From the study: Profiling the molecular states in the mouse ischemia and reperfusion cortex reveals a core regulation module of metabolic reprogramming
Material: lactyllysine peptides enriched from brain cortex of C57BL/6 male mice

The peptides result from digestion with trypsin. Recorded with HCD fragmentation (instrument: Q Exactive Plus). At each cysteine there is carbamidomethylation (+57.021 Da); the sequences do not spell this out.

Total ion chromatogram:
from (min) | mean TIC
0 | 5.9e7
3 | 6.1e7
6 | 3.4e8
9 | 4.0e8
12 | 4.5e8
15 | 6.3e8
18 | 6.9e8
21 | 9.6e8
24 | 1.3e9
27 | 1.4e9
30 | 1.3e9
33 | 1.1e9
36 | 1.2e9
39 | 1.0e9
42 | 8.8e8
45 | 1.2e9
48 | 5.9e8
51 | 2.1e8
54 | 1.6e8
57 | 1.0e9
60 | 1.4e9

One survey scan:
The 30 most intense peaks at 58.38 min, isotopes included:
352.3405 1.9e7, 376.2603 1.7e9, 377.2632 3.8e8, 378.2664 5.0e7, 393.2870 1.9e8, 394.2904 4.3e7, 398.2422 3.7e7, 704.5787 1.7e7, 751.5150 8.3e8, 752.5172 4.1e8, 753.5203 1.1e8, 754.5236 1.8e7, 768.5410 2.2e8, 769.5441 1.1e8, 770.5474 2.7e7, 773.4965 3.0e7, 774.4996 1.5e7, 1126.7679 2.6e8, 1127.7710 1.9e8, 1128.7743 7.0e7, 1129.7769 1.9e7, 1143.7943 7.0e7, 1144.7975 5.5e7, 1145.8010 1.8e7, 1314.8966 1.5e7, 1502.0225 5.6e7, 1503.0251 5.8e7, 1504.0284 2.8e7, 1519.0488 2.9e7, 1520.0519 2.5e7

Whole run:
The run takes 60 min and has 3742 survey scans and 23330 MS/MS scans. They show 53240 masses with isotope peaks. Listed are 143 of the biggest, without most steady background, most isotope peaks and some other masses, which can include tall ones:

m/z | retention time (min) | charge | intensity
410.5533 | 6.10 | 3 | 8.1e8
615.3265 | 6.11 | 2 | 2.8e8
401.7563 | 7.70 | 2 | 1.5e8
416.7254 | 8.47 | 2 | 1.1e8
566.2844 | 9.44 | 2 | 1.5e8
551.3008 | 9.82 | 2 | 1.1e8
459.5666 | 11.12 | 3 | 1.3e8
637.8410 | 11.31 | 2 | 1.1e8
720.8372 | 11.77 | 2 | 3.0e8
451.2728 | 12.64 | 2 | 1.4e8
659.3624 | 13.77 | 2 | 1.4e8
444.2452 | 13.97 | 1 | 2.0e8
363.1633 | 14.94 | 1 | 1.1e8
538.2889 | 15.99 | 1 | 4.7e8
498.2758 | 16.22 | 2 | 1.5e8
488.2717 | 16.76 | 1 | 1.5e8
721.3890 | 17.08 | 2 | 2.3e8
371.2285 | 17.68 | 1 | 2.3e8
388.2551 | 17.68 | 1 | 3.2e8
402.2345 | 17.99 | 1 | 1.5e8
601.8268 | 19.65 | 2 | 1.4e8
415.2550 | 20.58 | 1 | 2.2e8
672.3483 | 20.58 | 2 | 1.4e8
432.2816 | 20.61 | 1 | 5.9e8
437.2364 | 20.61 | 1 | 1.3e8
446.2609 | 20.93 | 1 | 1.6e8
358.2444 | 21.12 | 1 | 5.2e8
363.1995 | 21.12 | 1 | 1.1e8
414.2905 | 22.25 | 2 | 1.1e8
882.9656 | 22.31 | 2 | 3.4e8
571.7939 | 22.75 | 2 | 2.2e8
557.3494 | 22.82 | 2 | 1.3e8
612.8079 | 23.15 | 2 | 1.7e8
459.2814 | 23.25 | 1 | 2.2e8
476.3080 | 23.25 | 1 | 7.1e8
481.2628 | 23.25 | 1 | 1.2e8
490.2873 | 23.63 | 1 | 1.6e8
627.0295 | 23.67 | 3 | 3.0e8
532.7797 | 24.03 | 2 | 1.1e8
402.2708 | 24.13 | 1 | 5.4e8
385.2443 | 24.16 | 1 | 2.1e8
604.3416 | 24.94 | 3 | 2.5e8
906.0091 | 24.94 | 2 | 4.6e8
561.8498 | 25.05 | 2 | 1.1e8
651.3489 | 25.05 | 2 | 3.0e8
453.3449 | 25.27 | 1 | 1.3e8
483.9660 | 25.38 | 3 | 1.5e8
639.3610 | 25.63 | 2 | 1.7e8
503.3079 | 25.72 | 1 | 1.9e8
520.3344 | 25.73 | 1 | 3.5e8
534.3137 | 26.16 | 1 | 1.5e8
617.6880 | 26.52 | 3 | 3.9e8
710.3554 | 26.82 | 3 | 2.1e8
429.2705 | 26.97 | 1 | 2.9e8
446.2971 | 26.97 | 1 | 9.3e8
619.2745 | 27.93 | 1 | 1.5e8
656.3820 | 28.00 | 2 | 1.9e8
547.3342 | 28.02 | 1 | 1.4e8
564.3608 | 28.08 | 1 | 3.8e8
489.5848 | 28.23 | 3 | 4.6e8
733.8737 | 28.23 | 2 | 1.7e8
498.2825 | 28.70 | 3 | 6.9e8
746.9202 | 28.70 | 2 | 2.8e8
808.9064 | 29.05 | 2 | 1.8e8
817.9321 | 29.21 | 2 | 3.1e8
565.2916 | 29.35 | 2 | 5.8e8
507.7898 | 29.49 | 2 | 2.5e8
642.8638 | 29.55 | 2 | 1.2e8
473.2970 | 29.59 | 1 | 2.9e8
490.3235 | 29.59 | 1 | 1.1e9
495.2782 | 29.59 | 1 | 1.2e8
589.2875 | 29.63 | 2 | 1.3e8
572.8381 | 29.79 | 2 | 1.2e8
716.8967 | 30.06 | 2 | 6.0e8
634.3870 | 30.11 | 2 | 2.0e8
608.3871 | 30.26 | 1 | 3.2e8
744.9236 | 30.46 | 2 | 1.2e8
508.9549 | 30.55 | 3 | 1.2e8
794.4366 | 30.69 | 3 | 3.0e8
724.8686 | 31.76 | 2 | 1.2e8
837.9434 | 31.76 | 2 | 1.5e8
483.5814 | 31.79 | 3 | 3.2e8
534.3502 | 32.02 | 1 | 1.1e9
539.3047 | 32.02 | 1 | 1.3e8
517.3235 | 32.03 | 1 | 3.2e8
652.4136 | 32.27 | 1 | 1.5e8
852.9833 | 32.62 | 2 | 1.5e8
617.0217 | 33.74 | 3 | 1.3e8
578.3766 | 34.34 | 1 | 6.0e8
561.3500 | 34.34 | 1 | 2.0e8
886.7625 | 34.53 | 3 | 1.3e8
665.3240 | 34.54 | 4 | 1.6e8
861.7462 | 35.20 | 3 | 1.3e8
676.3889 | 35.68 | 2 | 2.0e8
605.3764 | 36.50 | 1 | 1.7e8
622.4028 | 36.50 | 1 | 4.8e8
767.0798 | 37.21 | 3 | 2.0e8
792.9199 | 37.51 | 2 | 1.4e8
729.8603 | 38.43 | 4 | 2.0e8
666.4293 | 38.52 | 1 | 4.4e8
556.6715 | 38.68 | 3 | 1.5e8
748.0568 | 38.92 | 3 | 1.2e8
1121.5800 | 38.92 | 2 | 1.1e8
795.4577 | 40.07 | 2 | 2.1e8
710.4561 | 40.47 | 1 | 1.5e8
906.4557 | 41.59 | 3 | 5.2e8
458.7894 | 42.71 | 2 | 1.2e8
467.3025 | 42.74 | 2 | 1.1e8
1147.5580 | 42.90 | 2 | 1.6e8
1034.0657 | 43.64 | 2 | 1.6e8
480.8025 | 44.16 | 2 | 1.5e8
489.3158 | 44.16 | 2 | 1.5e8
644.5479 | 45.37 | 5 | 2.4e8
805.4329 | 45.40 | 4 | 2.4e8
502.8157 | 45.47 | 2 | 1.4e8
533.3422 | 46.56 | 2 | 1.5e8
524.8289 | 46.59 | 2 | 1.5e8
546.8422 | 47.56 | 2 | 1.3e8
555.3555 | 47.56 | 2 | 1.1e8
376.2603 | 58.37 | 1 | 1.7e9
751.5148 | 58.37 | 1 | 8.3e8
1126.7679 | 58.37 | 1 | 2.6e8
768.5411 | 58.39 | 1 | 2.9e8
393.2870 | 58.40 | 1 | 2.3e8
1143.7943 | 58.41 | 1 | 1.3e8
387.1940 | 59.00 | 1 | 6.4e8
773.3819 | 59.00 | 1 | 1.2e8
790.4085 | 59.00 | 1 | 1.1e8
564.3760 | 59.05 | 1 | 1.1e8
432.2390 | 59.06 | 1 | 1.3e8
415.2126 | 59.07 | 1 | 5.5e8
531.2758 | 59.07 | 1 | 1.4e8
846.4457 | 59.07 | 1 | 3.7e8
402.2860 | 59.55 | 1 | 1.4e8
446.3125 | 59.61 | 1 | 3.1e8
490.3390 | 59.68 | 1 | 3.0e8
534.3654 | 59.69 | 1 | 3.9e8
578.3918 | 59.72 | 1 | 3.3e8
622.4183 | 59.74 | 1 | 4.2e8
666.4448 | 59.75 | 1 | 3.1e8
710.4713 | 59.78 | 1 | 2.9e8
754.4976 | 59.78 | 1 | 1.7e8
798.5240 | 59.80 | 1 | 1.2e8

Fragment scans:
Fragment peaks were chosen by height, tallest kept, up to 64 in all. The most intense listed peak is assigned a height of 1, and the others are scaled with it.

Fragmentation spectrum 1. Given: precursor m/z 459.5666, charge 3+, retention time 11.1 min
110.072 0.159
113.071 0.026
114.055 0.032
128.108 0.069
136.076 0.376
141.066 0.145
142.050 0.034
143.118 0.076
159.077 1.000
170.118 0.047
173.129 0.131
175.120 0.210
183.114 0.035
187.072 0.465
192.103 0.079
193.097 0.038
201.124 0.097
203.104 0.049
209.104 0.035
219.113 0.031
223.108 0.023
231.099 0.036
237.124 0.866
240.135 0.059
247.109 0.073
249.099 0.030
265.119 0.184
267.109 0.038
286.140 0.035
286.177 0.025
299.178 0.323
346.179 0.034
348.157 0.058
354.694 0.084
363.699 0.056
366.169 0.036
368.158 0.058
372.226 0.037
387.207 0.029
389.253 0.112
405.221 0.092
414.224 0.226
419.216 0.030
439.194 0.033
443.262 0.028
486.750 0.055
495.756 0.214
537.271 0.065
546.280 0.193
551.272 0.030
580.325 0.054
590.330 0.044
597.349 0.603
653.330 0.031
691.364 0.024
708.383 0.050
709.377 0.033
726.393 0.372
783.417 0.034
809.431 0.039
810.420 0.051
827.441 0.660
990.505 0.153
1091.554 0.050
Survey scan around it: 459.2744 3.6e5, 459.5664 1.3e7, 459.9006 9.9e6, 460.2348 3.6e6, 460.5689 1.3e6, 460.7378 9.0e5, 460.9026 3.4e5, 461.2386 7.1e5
Interpreted peaks: 110.07 [immonium H]; 136.08 [immonium Y]; 159.08 [a2+]; 173.13 [internal-VT-CO]; 175.12 [y1+]; 183.11 [internal-VT-H2O]; 187.07 [b2+]; 201.12 [internal-VT]; 203.10 [internal-TE-CO]; 209.10 [internal-HA]; 231.10 [internal-TE]; 237.12 [internal-TY-CO]; 247.11 [internal-TY-H2O]; 249.10 [internal-EH-H2O]; 265.12 [internal-TY]; 267.11 [internal-EH]; 286.14 [b3+]; 286.18 [internal-AK[hydroxyisobutyryl]]; 299.18 [y4++]; 348.16 [internal-TYT-H2O]; 354.69 [y5-H2O++]; 363.70 [y5++]; 366.17 [internal-TYT]; 368.16 [internal-TEH]; 372.23 [y2-NH3+]; 389.25 [y2+]; 405.22 [y6-H2O++]; 414.22 [y6++]; 439.19 [internal-TEHA]; 443.26 [y3-NH3+]; 486.75 [y7-H2O++]; 495.76 [y7++]; 537.27 [y8-H2O++]; 546.28 [y8++]; 580.33 [y4-NH3+]; 597.35 [y4+]; 708.38 [y5-H2O+]; 726.39 [y5+]; 809.43 [y6-H2O+]; 810.42 [y6-NH3+]; 827.44 [y6+]; 990.51 [y7+]; 1091.55 [y8+]
Putative peptide: DAVTYTEHAK[hydroxyisobutyryl]R
Probability correct: 90%

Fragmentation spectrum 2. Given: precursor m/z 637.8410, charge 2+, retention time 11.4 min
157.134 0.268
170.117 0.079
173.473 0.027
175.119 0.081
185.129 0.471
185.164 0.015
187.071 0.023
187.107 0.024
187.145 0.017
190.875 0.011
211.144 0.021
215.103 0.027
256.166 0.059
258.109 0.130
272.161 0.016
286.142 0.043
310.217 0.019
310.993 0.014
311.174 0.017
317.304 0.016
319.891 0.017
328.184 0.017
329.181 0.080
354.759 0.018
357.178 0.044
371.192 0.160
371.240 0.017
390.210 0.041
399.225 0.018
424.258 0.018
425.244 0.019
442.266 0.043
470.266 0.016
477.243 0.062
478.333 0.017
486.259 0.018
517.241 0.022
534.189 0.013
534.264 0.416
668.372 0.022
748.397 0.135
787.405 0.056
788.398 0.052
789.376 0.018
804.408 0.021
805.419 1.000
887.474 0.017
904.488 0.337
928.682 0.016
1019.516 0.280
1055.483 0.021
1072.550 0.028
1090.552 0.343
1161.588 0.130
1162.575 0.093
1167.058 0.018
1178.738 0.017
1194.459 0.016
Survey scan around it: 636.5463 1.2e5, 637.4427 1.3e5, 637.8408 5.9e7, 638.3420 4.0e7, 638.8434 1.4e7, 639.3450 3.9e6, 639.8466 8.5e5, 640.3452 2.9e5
Interpreted peaks: 157.13 [a2+]; 175.12 [y1+]; 185.13 [b2+]; 187.07 [internal-AD]; 187.11 [internal-DV-CO]; 215.10 [internal-DV]; 256.17 [b3+]; 258.11 [internal-AAD]; 272.16 [internal-GK[hydroxyisobutyryl]]; 286.14 [internal-ADV]; 329.18 [internal-GK[hydroxyisobutyryl]G]; 357.18 [internal-AADV]; 371.19 [b4+]; 390.21 [y3+]; 442.27 [a5+]; 470.27 [b5+]; 477.24 [y4+]; 486.26 [internal-DVGK[hydroxyisobutyryl]]; 517.24 [y5-NH3+]; 534.26 [y5+]; 748.40 [y6+]; 787.41 [y7-H2O+]; 788.40 [y7-NH3+]; 805.42 [y7+]; 904.49 [y8+]; 1019.52 [y9+]; 1072.55 [y10-H2O+]; 1090.55 [y10+]; 1161.59 [y11+]
Putative peptide: LAADVGK[hydroxyisobutyryl]GSSQR
Probability correct: 90%

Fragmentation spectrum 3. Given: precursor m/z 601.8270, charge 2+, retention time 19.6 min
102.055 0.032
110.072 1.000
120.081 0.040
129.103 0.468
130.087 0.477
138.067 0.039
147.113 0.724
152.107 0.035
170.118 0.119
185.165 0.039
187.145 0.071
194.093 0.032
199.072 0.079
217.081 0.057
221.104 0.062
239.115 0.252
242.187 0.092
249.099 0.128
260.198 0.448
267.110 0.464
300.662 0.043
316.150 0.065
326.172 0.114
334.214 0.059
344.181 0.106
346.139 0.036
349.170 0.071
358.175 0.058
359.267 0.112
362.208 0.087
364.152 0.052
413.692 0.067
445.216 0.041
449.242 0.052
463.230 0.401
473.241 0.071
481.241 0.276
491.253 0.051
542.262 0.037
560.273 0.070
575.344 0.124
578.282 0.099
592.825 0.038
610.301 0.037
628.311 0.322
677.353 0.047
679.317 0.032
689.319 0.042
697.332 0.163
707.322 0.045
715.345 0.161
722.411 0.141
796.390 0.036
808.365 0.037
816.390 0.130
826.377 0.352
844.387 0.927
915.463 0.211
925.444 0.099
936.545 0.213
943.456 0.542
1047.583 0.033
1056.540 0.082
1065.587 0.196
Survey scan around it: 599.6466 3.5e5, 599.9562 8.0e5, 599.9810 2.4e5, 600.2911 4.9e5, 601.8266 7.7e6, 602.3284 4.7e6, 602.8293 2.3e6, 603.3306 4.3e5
Interpreted peaks: 102.06 [immonium E]; 110.07 [immonium H]; 120.08 [immonium F]; 129.10 [y1-H2O+]; 130.09 [y1-NH3+]; 147.11 [y1+]; 199.07 [internal-SE-H2O]; 217.08 [internal-SE]; 239.12 [a2+]; 242.19 [y2-H2O+]; 249.10 [b2-H2O+]; 260.20 [y2+]; 267.11 [b2+]; 316.15 [internal-SEV]; 326.17 [internal-EK[hydroxyisobutyryl]-H2O]; 334.21 [internal-K[hydroxyisobutyryl]F-CO]; 344.18 [internal-EK[hydroxyisobutyryl]]; 346.14 [internal-FSE-H2O]; 349.17 [b5-H2O++]; 358.18 [b5++]; 359.27 [y3+]; 362.21 [internal-K[hydroxyisobutyryl]F]; 364.15 [internal-FSE]; 413.69 [b6-H2O++]; 449.24 [internal-K[hydroxyisobutyryl]FS]; 463.23 [b3-H2O+]; 473.24 [internal-EK[hydroxyisobutyryl]F-H2O]; 481.24 [b3+]; 491.25 [internal-EK[hydroxyisobutyryl]F]; 575.34 [y5+]; 578.28 [internal-EK[hydroxyisobutyryl]FS]; 592.83 [prec-H2O++]; 610.30 [b4-H2O+]; 628.31 [b4+]; 697.33 [b5-H2O+]; 715.35 [b5+]; 722.41 [y6+]; 816.39 [a6+]; 826.38 [b6-H2O+]; 844.39 [b6+]; 915.46 [a7+]; 925.44 [b7-H2O+]; 936.55 [y7+]; 943.46 [b7+]; 1047.58 [y8-H2O+]; 1056.54 [b8+]; 1065.59 [y8+]
Putative peptide: HEK[hydroxyisobutyryl]FSEVLK
Probability correct: 90%

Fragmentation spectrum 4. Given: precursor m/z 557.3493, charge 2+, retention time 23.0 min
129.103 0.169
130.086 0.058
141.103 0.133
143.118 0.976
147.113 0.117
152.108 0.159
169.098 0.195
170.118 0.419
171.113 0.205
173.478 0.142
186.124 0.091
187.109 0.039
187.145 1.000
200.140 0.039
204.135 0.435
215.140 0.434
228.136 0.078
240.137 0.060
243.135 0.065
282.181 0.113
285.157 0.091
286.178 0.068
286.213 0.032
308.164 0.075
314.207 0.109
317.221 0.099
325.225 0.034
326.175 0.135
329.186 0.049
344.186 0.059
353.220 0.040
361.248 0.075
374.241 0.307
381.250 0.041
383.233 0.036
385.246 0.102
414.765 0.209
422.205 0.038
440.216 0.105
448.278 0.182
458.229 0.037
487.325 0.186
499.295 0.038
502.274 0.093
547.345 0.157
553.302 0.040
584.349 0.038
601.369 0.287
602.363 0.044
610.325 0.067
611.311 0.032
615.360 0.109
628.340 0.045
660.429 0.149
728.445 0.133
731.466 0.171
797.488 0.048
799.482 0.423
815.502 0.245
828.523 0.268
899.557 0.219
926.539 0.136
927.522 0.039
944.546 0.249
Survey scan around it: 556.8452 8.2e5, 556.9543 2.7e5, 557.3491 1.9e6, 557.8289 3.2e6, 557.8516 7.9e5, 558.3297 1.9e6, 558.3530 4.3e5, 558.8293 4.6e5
Interpreted peaks: 129.10 [y1-H2O+]; 130.09 [y1-NH3+]; 147.11 [y1+]; 187.15 [a2+]; 215.14 [b2+]; 240.14 [internal-APA]; 282.18 [internal-IAP]; 286.18 [b3+]; 353.22 [internal-IAPA]; 361.25 [y2+]; 381.25 [internal-PALV]; 383.23 [b4+]; 414.77 [y7++]; 448.28 [y3+]; 547.35 [y4+]; 660.43 [y5+]; 731.47 [y6+]; 828.52 [y7+]; 899.56 [y8+]
Putative peptide: TIAPALVSK[hydroxyisobutyryl]K
Probability correct: 90%

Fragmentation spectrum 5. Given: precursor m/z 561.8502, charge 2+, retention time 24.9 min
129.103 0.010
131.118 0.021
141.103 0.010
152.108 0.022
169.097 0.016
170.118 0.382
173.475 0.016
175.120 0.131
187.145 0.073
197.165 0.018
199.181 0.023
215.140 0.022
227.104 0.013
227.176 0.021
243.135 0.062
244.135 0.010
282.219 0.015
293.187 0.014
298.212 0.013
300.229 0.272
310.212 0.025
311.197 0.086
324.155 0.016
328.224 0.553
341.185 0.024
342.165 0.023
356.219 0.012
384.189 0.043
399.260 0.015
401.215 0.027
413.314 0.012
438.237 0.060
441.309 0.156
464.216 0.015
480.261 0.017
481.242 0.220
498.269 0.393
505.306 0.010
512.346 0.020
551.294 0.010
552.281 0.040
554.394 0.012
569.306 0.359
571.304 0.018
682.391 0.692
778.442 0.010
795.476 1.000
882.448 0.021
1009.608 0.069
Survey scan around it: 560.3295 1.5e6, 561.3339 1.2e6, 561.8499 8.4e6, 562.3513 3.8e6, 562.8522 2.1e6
Interpreted peaks: 141.10 [internal-AP-CO]; 169.10 [internal-AP]; 175.12 [y1+]; 199.18 [internal-II-CO]; 227.10 [internal-PE]; 227.18 [internal-II]; 298.21 [internal-IIA]; 300.23 [a2+]; 310.21 [b2-H2O+]; 311.20 [b2-NH3+]; 324.16 [internal-PPE]; 328.22 [b2+]; 384.19 [y3-NH3+]; 401.22 [y3+]; 413.31 [a3+]; 441.31 [b3+]; 480.26 [y4-H2O+]; 481.24 [y4-NH3+]; 498.27 [y4+]; 505.31 [y8++]; 512.35 [internal-K[hydroxyisobutyryl]IIA]; 551.29 [y5-H2O+]; 552.28 [y5-NH3+]; 554.39 [b4+]; 569.31 [y5+]; 682.39 [y6+]; 778.44 [y7-NH3+]; 795.48 [y7+]; 1009.61 [y8+]
Putative peptide: IK[hydroxyisobutyryl]IIAPPER
Probability correct: 90%

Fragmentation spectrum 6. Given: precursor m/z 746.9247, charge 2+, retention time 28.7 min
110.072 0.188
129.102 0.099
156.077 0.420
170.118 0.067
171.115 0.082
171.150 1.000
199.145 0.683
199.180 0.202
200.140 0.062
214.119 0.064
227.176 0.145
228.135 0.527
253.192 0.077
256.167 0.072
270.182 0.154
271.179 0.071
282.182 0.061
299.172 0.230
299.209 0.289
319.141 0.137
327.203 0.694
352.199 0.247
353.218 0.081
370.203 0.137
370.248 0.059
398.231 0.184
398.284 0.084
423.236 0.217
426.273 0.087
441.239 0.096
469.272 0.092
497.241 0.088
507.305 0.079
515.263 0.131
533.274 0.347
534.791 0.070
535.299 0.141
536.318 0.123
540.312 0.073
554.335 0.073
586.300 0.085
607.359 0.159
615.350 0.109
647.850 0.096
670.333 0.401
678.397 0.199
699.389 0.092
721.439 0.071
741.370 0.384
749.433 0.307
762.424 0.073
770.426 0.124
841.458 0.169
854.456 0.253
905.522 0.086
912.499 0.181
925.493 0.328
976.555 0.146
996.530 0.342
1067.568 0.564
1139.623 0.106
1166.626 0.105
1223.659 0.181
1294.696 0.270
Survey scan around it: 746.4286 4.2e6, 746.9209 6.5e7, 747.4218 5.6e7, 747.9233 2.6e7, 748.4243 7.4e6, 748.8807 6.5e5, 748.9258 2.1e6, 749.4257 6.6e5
Interpreted peaks: 110.07 [immonium H]; 156.08 [y1+]; 171.12 [internal-VA]; 171.15 [a2+]; 199.15 [b2+]; 214.12 [internal-AAA]; 228.14 [internal-VAG]; 256.17 [internal-AAL]; 270.18 [b3+]; 299.17 [internal-AGVA]; 299.21 [a4+]; 319.14 [y2+]; 327.20 [b4+]; 352.20 [internal-HK[hydroxyisobutyryl]]; 423.24 [internal-AHK[hydroxyisobutyryl]]; 426.27 [b5+]; 515.26 [y3-H2O+]; 533.27 [y3+]; 536.32 [internal-LAHK[hydroxyisobutyryl]]; 586.30 [internal-AHK[hydroxyisobutyryl]Y]; 647.85 [y12++]; 670.33 [y4+]; 741.37 [y5+]; 854.46 [y6+]; 925.49 [y7+]; 996.53 [y8+]; 1067.57 [y9+]; 1166.63 [y10+]; 1223.66 [y11+]; 1294.70 [y12+]
Putative peptide: VVAGVAAALAHK[hydroxyisobutyryl]YH
Probability correct: 90%

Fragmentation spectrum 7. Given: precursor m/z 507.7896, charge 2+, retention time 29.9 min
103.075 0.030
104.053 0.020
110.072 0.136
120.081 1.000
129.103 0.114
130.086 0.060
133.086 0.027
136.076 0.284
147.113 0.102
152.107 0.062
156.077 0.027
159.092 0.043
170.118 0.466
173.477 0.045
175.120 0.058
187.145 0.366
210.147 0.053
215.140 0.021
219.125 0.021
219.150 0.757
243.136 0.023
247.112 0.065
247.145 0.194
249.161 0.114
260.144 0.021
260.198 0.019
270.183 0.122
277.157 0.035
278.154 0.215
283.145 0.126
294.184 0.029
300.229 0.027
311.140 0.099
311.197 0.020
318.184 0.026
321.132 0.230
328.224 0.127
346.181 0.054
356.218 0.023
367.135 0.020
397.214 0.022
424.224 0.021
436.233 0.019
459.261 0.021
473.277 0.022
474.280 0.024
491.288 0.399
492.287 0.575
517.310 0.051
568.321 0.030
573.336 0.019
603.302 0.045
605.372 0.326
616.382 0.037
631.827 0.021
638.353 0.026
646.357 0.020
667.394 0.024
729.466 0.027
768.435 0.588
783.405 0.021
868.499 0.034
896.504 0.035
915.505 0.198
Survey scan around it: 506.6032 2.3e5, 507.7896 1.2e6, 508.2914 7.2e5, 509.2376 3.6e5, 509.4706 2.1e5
Interpreted peaks: 104.05 [immonium M]; 120.08 [immonium F]; 129.10 [y1-H2O+]; 130.09 [y1-NH3+]; 136.08 [immonium Y]; 147.11 [y1+]; 219.15 [a2+]; 247.15 [b2+]; 249.16 [internal-YL-CO]; 260.14 [y2-H2O+]; 277.16 [internal-YL]; 278.15 [y2+]; 283.15 [internal-FY-CO]; 300.23 [internal-LK[hydroxyisobutyryl]-CO]; 311.14 [internal-FY]; 318.18 [internal-K[hydroxyisobutyryl]M-CO]; 328.22 [internal-LK[hydroxyisobutyryl]]; 346.18 [internal-K[hydroxyisobutyryl]M]; 424.22 [internal-FYL]; 474.28 [y3-H2O+]; 491.29 [internal-YLK[hydroxyisobutyryl]]; 492.29 [y3+]; 605.37 [y4+]; 638.35 [internal-FYLK[hydroxyisobutyryl]]; 768.44 [y5+]; 915.51 [y6+]
Putative peptide: VFYLK[hydroxyisobutyryl]MK
Probability correct: 90%

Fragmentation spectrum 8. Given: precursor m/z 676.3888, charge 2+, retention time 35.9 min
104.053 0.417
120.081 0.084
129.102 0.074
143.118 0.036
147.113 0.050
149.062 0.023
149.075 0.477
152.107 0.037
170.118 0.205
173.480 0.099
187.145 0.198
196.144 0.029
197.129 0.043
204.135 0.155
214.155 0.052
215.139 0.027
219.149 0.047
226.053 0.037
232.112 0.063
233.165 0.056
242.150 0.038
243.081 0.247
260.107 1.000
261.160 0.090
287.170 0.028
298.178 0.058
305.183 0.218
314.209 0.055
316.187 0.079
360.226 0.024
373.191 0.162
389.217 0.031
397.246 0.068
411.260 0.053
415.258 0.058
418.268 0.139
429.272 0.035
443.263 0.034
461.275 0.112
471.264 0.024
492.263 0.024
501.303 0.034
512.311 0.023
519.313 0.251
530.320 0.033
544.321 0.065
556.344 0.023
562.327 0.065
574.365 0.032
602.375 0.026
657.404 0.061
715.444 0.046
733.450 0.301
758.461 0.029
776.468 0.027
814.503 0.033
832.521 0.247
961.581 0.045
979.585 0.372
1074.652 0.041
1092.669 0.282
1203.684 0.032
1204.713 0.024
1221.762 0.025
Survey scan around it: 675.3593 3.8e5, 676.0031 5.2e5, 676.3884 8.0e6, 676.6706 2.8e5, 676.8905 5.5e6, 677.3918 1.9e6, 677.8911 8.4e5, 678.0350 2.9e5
Interpreted peaks: 104.05 [immonium M]; 120.08 [immonium F]; 129.10 [y1-H2O+]; 147.11 [y1+]; 187.15 [internal-TL-CO]; 197.13 [internal-TL-H2O]; 204.14 [y2+]; 214.16 [internal-QI-CO]; 215.14 [internal-TL]; 232.11 [a2+]; 233.17 [internal-IF-CO]; 242.15 [internal-QI]; 243.08 [b2-NH3+]; 260.11 [b2+]; 261.16 [internal-IF]; 287.17 [y3-H2O+]; 298.18 [internal-K[hydroxyisobutyryl]T-H2O]; 305.18 [y3+]; 314.21 [internal-VK[hydroxyisobutyryl]]; 316.19 [internal-K[hydroxyisobutyryl]T]; 360.23 [internal-IFV]; 373.19 [b3+]; 389.22 [internal-QIF]; 397.25 [internal-VK[hydroxyisobutyryl]T-H2O]; 411.26 [internal-K[hydroxyisobutyryl]TL-H2O]; 415.26 [internal-VK[hydroxyisobutyryl]T]; 418.27 [y4+]; 429.27 [internal-K[hydroxyisobutyryl]TL]; 461.28 [internal-FVK[hydroxyisobutyryl]]; 501.30 [y5-H2O+]; 519.31 [y5+]; 530.32 [internal-K[hydroxyisobutyryl]TLT]; 562.33 [internal-FVK[hydroxyisobutyryl]T]; 574.37 [internal-IFVK[hydroxyisobutyryl]]; 715.44 [y6-H2O+]; 733.45 [y6+]; 814.50 [y7-H2O+]; 832.52 [y7+]; 961.58 [y8-H2O+]; 979.59 [y8+]; 1074.65 [y9-H2O+]; 1092.67 [y9+]
Putative peptide: MQIFVK[hydroxyisobutyryl]TLTGK
Probability correct: 90%

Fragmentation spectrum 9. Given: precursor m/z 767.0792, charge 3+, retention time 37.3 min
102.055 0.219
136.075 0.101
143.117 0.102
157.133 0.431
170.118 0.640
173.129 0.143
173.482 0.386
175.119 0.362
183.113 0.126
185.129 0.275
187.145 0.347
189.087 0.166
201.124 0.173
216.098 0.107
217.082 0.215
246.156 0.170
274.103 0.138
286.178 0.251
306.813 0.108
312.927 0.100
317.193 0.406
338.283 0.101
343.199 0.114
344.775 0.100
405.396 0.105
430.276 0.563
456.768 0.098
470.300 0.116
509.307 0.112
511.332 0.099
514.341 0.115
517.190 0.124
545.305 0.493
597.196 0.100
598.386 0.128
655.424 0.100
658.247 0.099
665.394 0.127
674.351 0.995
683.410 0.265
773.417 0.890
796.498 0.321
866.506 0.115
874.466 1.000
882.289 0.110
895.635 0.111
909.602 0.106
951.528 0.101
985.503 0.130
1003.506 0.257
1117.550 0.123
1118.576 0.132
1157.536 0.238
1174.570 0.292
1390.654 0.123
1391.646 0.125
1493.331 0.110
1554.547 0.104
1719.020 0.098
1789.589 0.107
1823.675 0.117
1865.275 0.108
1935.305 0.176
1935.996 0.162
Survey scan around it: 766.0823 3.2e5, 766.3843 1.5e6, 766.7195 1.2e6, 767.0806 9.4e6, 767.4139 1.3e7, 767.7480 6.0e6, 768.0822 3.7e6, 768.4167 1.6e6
Interpreted peaks: 102.06 [immonium E]; 157.13 [a2+]; 173.13 [internal-IS-CO]; 175.12 [y1+]; 183.11 [internal-IS-H2O]; 185.13 [b2+]; 189.09 [internal-SE-CO]; 201.12 [internal-IS]; 217.08 [internal-SE]; 246.16 [y2+]; 274.10 [internal-SEG]; 286.18 [internal-AK[hydroxyisobutyryl]]; 317.19 [y3+]; 343.20 [internal-AK[hydroxyisobutyryl]G]; 430.28 [y4+]; 470.30 [b4+]; 509.31 [b5-H2O+]; 545.31 [y5+]; 665.39 [b7-H2O+]; 674.35 [y6+]; 683.41 [b7+]; 773.42 [y7+]; 796.50 [b8+]; 874.47 [y8+]; 985.50 [y9-H2O+]; 1003.51 [y9+]; 1117.55 [y10+]; 1157.54 [y11-NH3+]; 1174.57 [y11+]; 1390.65 [y13+]; 1391.65 [y13+ M+1]
Putative peptide: AIAK[hydroxyisobutyryl]GVGIISEGNETVEDIAAR
Probability correct: 90%

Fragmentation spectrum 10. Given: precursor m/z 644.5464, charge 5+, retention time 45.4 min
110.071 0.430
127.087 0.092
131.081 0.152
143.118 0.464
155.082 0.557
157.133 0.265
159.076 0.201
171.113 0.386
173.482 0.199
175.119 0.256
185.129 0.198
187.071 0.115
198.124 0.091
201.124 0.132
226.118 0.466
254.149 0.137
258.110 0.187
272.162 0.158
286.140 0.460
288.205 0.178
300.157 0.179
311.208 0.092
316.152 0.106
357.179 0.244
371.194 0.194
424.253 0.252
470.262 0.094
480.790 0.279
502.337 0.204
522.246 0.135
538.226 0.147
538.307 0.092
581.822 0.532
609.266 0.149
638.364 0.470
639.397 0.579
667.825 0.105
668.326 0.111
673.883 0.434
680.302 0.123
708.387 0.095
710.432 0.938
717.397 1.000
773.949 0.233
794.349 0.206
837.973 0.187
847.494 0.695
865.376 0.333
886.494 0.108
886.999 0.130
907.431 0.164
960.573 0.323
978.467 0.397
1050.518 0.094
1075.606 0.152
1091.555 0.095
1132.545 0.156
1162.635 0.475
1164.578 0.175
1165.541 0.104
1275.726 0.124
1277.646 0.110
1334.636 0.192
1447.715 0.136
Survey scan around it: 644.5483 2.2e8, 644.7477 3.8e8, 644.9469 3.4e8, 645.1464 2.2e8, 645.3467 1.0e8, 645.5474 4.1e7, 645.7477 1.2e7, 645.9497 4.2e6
Interpreted peaks: 110.07 [immonium H]; 127.09 [internal-PG-CO]; 131.08 [internal-SA-CO]; 143.12 [a2+]; 155.08 [internal-PG]; 157.13 [internal-AL-CO]; 159.08 [internal-SA]; 171.11 [b2+]; 175.12 [y1+]; 185.13 [internal-AL]; 187.07 [internal-AD]; 201.12 [internal-LS]; 226.12 [internal-PGA]; 254.15 [internal-ALS-H2O]; 258.11 [internal-ADA]; 272.16 [internal-ALS]; 286.14 [b3+]; 288.21 [y2+]; 300.16 [internal-DAL]; 316.15 [internal-LSD]; 357.18 [b4+]; 371.19 [internal-ADAL]; 424.25 [y6++]; 470.26 [b5+]; 480.79 [y7++]; 502.34 [y3+]; 538.31 [y8++]; 581.82 [y9++]; 638.36 [y10++]; 639.40 [y4+]; 667.83 [b14++]; 668.33 [b14++ M+1]; 673.88 [y11++]; 708.39 [y12-H2O++]; 710.43 [y5+]; 717.40 [y12++]; 773.95 [y13++]; 837.97 [y15++]; 847.49 [y6+]; 886.49 [y16++]; 887.00 [y16++ M+1]; 960.57 [y7+]; 1075.61 [y8+]; 1162.64 [y9+]; 1275.73 [y10+]; 1334.64 [b14+]; 1447.72 [b15+]
Putative peptide: VADALANAAGHLDDLPGALSALSDLHAHK[hydroxyisobutyryl]LR
Probability correct: 90%

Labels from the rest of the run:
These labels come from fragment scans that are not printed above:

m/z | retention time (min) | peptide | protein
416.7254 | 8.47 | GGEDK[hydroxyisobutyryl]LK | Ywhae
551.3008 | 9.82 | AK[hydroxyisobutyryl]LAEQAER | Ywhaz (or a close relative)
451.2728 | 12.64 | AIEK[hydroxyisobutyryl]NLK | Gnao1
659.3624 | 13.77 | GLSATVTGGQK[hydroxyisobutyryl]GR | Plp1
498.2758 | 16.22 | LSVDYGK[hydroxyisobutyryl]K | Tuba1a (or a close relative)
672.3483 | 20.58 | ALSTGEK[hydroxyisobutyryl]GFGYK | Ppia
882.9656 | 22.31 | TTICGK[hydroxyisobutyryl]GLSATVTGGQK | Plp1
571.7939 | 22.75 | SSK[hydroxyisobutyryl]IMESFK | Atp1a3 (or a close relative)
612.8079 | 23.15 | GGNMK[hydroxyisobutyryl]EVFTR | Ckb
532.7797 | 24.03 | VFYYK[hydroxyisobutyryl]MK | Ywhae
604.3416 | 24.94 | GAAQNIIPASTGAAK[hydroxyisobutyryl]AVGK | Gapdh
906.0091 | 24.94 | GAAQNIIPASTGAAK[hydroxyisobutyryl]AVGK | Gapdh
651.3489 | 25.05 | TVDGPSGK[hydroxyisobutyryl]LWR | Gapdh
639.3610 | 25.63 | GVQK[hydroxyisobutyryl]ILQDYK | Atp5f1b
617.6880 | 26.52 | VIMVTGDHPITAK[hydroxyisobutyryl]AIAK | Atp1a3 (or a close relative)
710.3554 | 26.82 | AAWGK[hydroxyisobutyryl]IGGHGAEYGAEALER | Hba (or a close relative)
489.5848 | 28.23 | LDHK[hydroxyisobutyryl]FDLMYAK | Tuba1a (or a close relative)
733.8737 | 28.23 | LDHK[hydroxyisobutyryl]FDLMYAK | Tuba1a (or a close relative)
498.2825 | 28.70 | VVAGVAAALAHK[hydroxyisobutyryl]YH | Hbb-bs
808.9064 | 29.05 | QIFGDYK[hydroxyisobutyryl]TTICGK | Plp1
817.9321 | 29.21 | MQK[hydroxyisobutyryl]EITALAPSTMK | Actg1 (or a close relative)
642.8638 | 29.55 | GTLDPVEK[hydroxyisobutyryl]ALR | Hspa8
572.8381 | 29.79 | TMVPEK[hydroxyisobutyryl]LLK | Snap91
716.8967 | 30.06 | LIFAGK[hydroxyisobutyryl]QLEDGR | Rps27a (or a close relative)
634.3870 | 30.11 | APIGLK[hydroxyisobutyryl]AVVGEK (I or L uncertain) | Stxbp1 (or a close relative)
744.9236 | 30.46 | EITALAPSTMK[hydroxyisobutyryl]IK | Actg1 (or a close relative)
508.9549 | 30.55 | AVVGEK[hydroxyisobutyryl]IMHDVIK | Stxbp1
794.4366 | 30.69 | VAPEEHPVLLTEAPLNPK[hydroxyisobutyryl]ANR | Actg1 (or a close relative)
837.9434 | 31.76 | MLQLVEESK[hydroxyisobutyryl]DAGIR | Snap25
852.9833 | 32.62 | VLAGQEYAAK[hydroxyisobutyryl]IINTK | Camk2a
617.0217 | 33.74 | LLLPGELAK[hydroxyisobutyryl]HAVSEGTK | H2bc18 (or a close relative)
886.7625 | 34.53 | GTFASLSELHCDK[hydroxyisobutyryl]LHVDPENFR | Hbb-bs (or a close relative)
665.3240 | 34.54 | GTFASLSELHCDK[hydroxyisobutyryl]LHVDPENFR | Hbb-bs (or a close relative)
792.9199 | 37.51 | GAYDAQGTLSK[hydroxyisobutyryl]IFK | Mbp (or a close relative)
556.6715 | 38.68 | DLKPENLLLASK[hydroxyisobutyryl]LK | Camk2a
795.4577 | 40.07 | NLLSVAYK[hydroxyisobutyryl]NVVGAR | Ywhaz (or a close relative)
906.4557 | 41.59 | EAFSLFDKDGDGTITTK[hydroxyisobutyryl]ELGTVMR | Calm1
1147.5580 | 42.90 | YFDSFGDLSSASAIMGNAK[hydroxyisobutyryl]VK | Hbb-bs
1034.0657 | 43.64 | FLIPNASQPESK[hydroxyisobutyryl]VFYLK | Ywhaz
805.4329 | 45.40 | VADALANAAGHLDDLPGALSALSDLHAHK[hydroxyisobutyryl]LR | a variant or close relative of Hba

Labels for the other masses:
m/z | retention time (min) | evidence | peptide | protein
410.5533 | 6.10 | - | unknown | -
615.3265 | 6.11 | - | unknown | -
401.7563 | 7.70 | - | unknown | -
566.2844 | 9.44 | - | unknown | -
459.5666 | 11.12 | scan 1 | DAVTYTEHAK[hydroxyisobutyryl]R | H4c1
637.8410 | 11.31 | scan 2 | LAADVGK[hydroxyisobutyryl]GSSQR | Slc25a4
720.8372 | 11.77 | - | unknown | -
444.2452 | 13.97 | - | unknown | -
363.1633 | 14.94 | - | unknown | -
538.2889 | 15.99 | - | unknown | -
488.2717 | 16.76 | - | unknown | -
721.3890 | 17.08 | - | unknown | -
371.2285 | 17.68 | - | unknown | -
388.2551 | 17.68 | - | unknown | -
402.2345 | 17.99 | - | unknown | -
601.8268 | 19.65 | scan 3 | HEK[hydroxyisobutyryl]FSEVLK | Ckb
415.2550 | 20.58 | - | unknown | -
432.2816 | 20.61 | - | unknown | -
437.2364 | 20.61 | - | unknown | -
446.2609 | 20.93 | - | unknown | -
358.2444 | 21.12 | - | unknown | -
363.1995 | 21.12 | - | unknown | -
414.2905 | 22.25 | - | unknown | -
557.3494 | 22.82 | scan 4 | TIAPALVSK[hydroxyisobutyryl]K | Eno1
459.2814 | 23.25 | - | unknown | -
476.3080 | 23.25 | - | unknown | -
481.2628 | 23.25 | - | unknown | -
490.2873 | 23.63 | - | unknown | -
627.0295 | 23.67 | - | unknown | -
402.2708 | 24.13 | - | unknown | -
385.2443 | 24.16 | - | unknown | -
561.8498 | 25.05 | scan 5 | IK[hydroxyisobutyryl]IIAPPER | Actg1 (or a close relative)
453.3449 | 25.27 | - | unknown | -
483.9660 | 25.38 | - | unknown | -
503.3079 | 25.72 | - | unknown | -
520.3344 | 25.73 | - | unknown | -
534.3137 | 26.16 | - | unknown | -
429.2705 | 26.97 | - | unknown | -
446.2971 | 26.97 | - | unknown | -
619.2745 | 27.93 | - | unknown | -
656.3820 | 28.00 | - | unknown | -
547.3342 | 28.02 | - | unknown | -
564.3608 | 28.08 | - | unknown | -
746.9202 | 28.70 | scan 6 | VVAGVAAALAHK[hydroxyisobutyryl]YH | Hbb-bs
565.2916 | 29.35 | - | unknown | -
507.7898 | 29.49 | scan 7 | VFYLK[hydroxyisobutyryl]MK | Ywhaz (or a close relative)
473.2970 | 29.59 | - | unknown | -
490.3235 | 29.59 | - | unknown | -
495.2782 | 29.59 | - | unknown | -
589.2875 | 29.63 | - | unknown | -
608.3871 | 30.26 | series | probably an ethoxylated polymer, in a series with steps of C2H4O | -
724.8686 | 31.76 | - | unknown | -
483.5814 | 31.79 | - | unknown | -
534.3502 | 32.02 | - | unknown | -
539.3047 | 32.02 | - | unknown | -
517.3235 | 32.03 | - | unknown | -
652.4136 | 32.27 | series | probably an ethoxylated polymer, in a series with steps of C2H4O | -
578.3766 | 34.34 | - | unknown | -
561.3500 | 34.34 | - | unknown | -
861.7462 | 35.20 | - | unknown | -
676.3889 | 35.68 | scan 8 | MQIFVK[hydroxyisobutyryl]TLTGK | Rps27a (or a close relative)
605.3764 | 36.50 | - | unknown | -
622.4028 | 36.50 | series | probably an ethoxylated polymer, in a series with steps of C2H4O | -
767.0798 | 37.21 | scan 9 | AIAK[hydroxyisobutyryl]GVGIISEGNETVEDIAAR | Atp1a3 (or a close relative)
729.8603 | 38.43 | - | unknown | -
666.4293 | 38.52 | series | probably an ethoxylated polymer, in a series with steps of C2H4O | -
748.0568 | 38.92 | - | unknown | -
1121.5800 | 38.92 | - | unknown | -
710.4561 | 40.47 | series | probably an ethoxylated polymer, in a series with steps of C2H4O | -
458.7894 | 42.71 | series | probably an ethoxylated polymer, in a series with steps of C2H4O | -
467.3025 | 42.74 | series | probably an ethoxylated polymer, in a series with steps of C2H4O | -
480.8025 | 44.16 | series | probably an ethoxylated polymer, in a series with steps of C2H4O | -
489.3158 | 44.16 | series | probably an ethoxylated polymer, in a series with steps of C2H4O | -
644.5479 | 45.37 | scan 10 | VADALANAAGHLDDLPGALSALSDLHAHK[hydroxyisobutyryl]LR | a variant or close relative of Hba
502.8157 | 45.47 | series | probably an ethoxylated polymer, in a series with steps of C2H4O | -
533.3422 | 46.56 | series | probably an ethoxylated polymer, in a series with steps of C2H4O | -
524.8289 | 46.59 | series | probably an ethoxylated polymer, in a series with steps of C2H4O | -
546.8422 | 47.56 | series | probably an ethoxylated polymer, in a series with steps of C2H4O | -
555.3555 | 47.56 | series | probably an ethoxylated polymer, in a series with steps of C2H4O | -
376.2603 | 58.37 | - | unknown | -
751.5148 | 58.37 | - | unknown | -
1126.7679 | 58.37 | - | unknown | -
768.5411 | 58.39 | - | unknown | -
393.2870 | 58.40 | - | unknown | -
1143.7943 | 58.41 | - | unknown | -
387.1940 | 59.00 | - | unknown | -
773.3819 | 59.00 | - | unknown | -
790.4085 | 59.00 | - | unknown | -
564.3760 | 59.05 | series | probably an ethoxylated polymer, in a series with steps of C2H4O | -
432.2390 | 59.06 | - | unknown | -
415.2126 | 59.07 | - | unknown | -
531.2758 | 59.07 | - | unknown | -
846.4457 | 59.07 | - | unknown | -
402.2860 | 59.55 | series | probably an ethoxylated polymer, in a series with steps of C2H4O | -
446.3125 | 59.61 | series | probably an ethoxylated polymer, in a series with steps of C2H4O | -
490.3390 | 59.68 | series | probably an ethoxylated polymer, in a series with steps of C2H4O | -
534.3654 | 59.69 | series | probably an ethoxylated polymer, in a series with steps of C2H4O | -
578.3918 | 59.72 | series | probably an ethoxylated polymer, in a series with steps of C2H4O | -
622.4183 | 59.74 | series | probably an ethoxylated polymer, in a series with steps of C2H4O | -
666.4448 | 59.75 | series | probably an ethoxylated polymer, in a series with steps of C2H4O | -
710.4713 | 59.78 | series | probably an ethoxylated polymer, in a series with steps of C2H4O | -
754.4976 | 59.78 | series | probably an ethoxylated polymer, in a series with steps of C2H4O | -
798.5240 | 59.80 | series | probably an ethoxylated polymer, in a series with steps of C2H4O | -

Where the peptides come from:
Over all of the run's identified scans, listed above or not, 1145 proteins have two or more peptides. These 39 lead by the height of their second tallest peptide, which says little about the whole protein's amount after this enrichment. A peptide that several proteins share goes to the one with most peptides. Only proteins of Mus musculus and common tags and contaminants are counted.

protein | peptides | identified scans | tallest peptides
Actin, cytoplasmic 2 (Actg1, P63260) (or a close relative) | 26 | 60 | 3.1e8 3.0e8 1.2e8
Glyceraldehyde-3-phosphate dehydrogenase (Gapdh, P16858) | 24 | 55 | 4.6e8 3.0e8 7.0e7
Sodium/potassium-transporting ATPase subunit alpha-3 (Atp1a3, Q6PIC6) | 40 | 83 | 3.9e8 2.2e8 2.0e8
Hemoglobin subunit alpha (Hba, P01942) | 25 | 69 | 2.4e8 2.1e8 7.7e7
14-3-3 protein zeta/delta (Ywhaz, P63101) | 16 | 38 | 2.5e8 2.1e8 1.6e8
Ubiquitin-ribosomal protein eS31 fusion protein (Rps27a, P62983) | 9 | 20 | 6.0e8 2.0e8 4.6e7
Myelin proteolipid protein (Plp1, P60202) | 9 | 16 | 3.4e8 1.8e8 1.4e8
Beta-globin (Hbb-bs, A8DUK4) | 28 | 74 | 6.9e8 1.6e8 1.6e8
Tubulin alpha-1A chain (Tuba1a, P68369) (or a close relative) | 29 | 67 | 4.6e8 1.5e8 7.3e7
Calcium/calmodulin-dependent protein kinase type II subunit alpha (Camk2a, P11798) | 25 | 47 | 1.5e8 1.5e8 5.8e7
Creatine kinase B-type (Ckb, Q04447) | 22 | 37 | 1.7e8 1.4e8 1.0e8
Syntaxin-binding protein 1 (Stxbp1, O08599) | 41 | 90 | 2.0e8 1.2e8 5.3e7
14-3-3 protein epsilon (Ywhae, P62259) | 14 | 26 | 1.1e8 1.1e8 8.6e7
ATP synthase F(1) complex catalytic subunit beta, mitochondrial (Atp5f1b, P56480) | 23 | 45 | 1.7e8 9.3e7 9.2e7
2',3'-cyclic-nucleotide 3'-phosphodiesterase (Cnp, P16330) | 33 | 59 | 1.0e8 8.7e7 8.6e7
Spectrin alpha chain, non-erythrocytic 1 (Sptan1, P16546) | 103 | 150 | 9.4e7 8.3e7 6.9e7
Isoform 4 of Myelin basic protein (Mbp, P04370-4) | 17 | 35 | 1.4e8 8.3e7 6.0e7
Alpha-enolase (Eno1, P17182) | 22 | 40 | 1.3e8 8.2e7 7.0e7
Malate dehydrogenase, cytoplasmic (Mdh1, P14152) | 27 | 58 | 8.9e7 8.0e7 5.9e7
Clathrin heavy chain 1 (Cltc, Q68FD5) | 56 | 78 | 8.7e7 7.3e7 5.4e7
Heat shock cognate 71 kDa protein (Hspa8, P63017) | 25 | 55 | 1.2e8 7.3e7 6.4e7
Guanine nucleotide-binding protein G(o) subunit alpha (Gnao1, P18872) | 18 | 48 | 1.4e8 7.3e7 6.7e7
ADP/ATP translocase 1 (Slc25a4, P48962) | 18 | 40 | 1.1e8 7.3e7 4.2e7
Phosphoglycerate kinase 1 (Pgk1, P09411) | 28 | 42 | 9.5e7 6.2e7 3.8e7
Fructose-bisphosphate aldolase A (Aldoa, P05064) | 22 | 44 | 8.2e7 6.1e7 2.2e7
Cofilin-1 (Cfl1, P18760) | 14 | 27 | 8.9e7 6.1e7 3.7e7
Peptidyl-prolyl cis-trans isomerase A (Ppia, P17742) | 9 | 14 | 1.4e8 5.6e7 1.5e7
Clathrin coat assembly protein AP180 (Snap91, Q61548) | 8 | 12 | 1.2e8 5.5e7 4.7e6
14-3-3 protein gamma (Ywhag, P61982) | 8 | 14 | 6.3e7 5.2e7 4.3e7
ATP synthase F(1) complex subunit alpha, mitochondrial (Atp5f1a, Q03265) | 25 | 46 | 7.6e7 5.1e7 5.1e7
Ras-related C3 botulinum toxin substrate 1 (Rac1, P63001) | 5 | 12 | 5.0e7 4.9e7 1.7e7
Calmodulin-1 (Calm1, P0DP26) | 9 | 29 | 5.2e8 4.8e7 2.8e7
Nucleoside diphosphate kinase A (Nme1, P15532) | 12 | 17 | 7.5e7 4.8e7 1.1e7
Malate dehydrogenase, mitochondrial (Mdh2, P08249) | 14 | 25 | 5.5e7 4.7e7 2.2e7
Tubulin beta-2A chain (Tubb2a, Q7TMM9) | 10 | 20 | 6.7e7 4.6e7 2.4e7
L-lactate dehydrogenase B chain (Ldhb, P16125) | 14 | 25 | 7.0e7 4.3e7 3.0e7
Dynamin-1 (Dnm1, P39053) | 34 | 59 | 6.7e7 4.2e7 3.8e7
Triosephosphate isomerase (Tpi1, P17751) | 14 | 25 | 6.8e7 4.2e7 2.2e7
Protein phosphatase 3 catalytic subunit alpha (Ppp3ca, P63328) | 11 | 20 | 4.3e7 4.2e7 3.8e7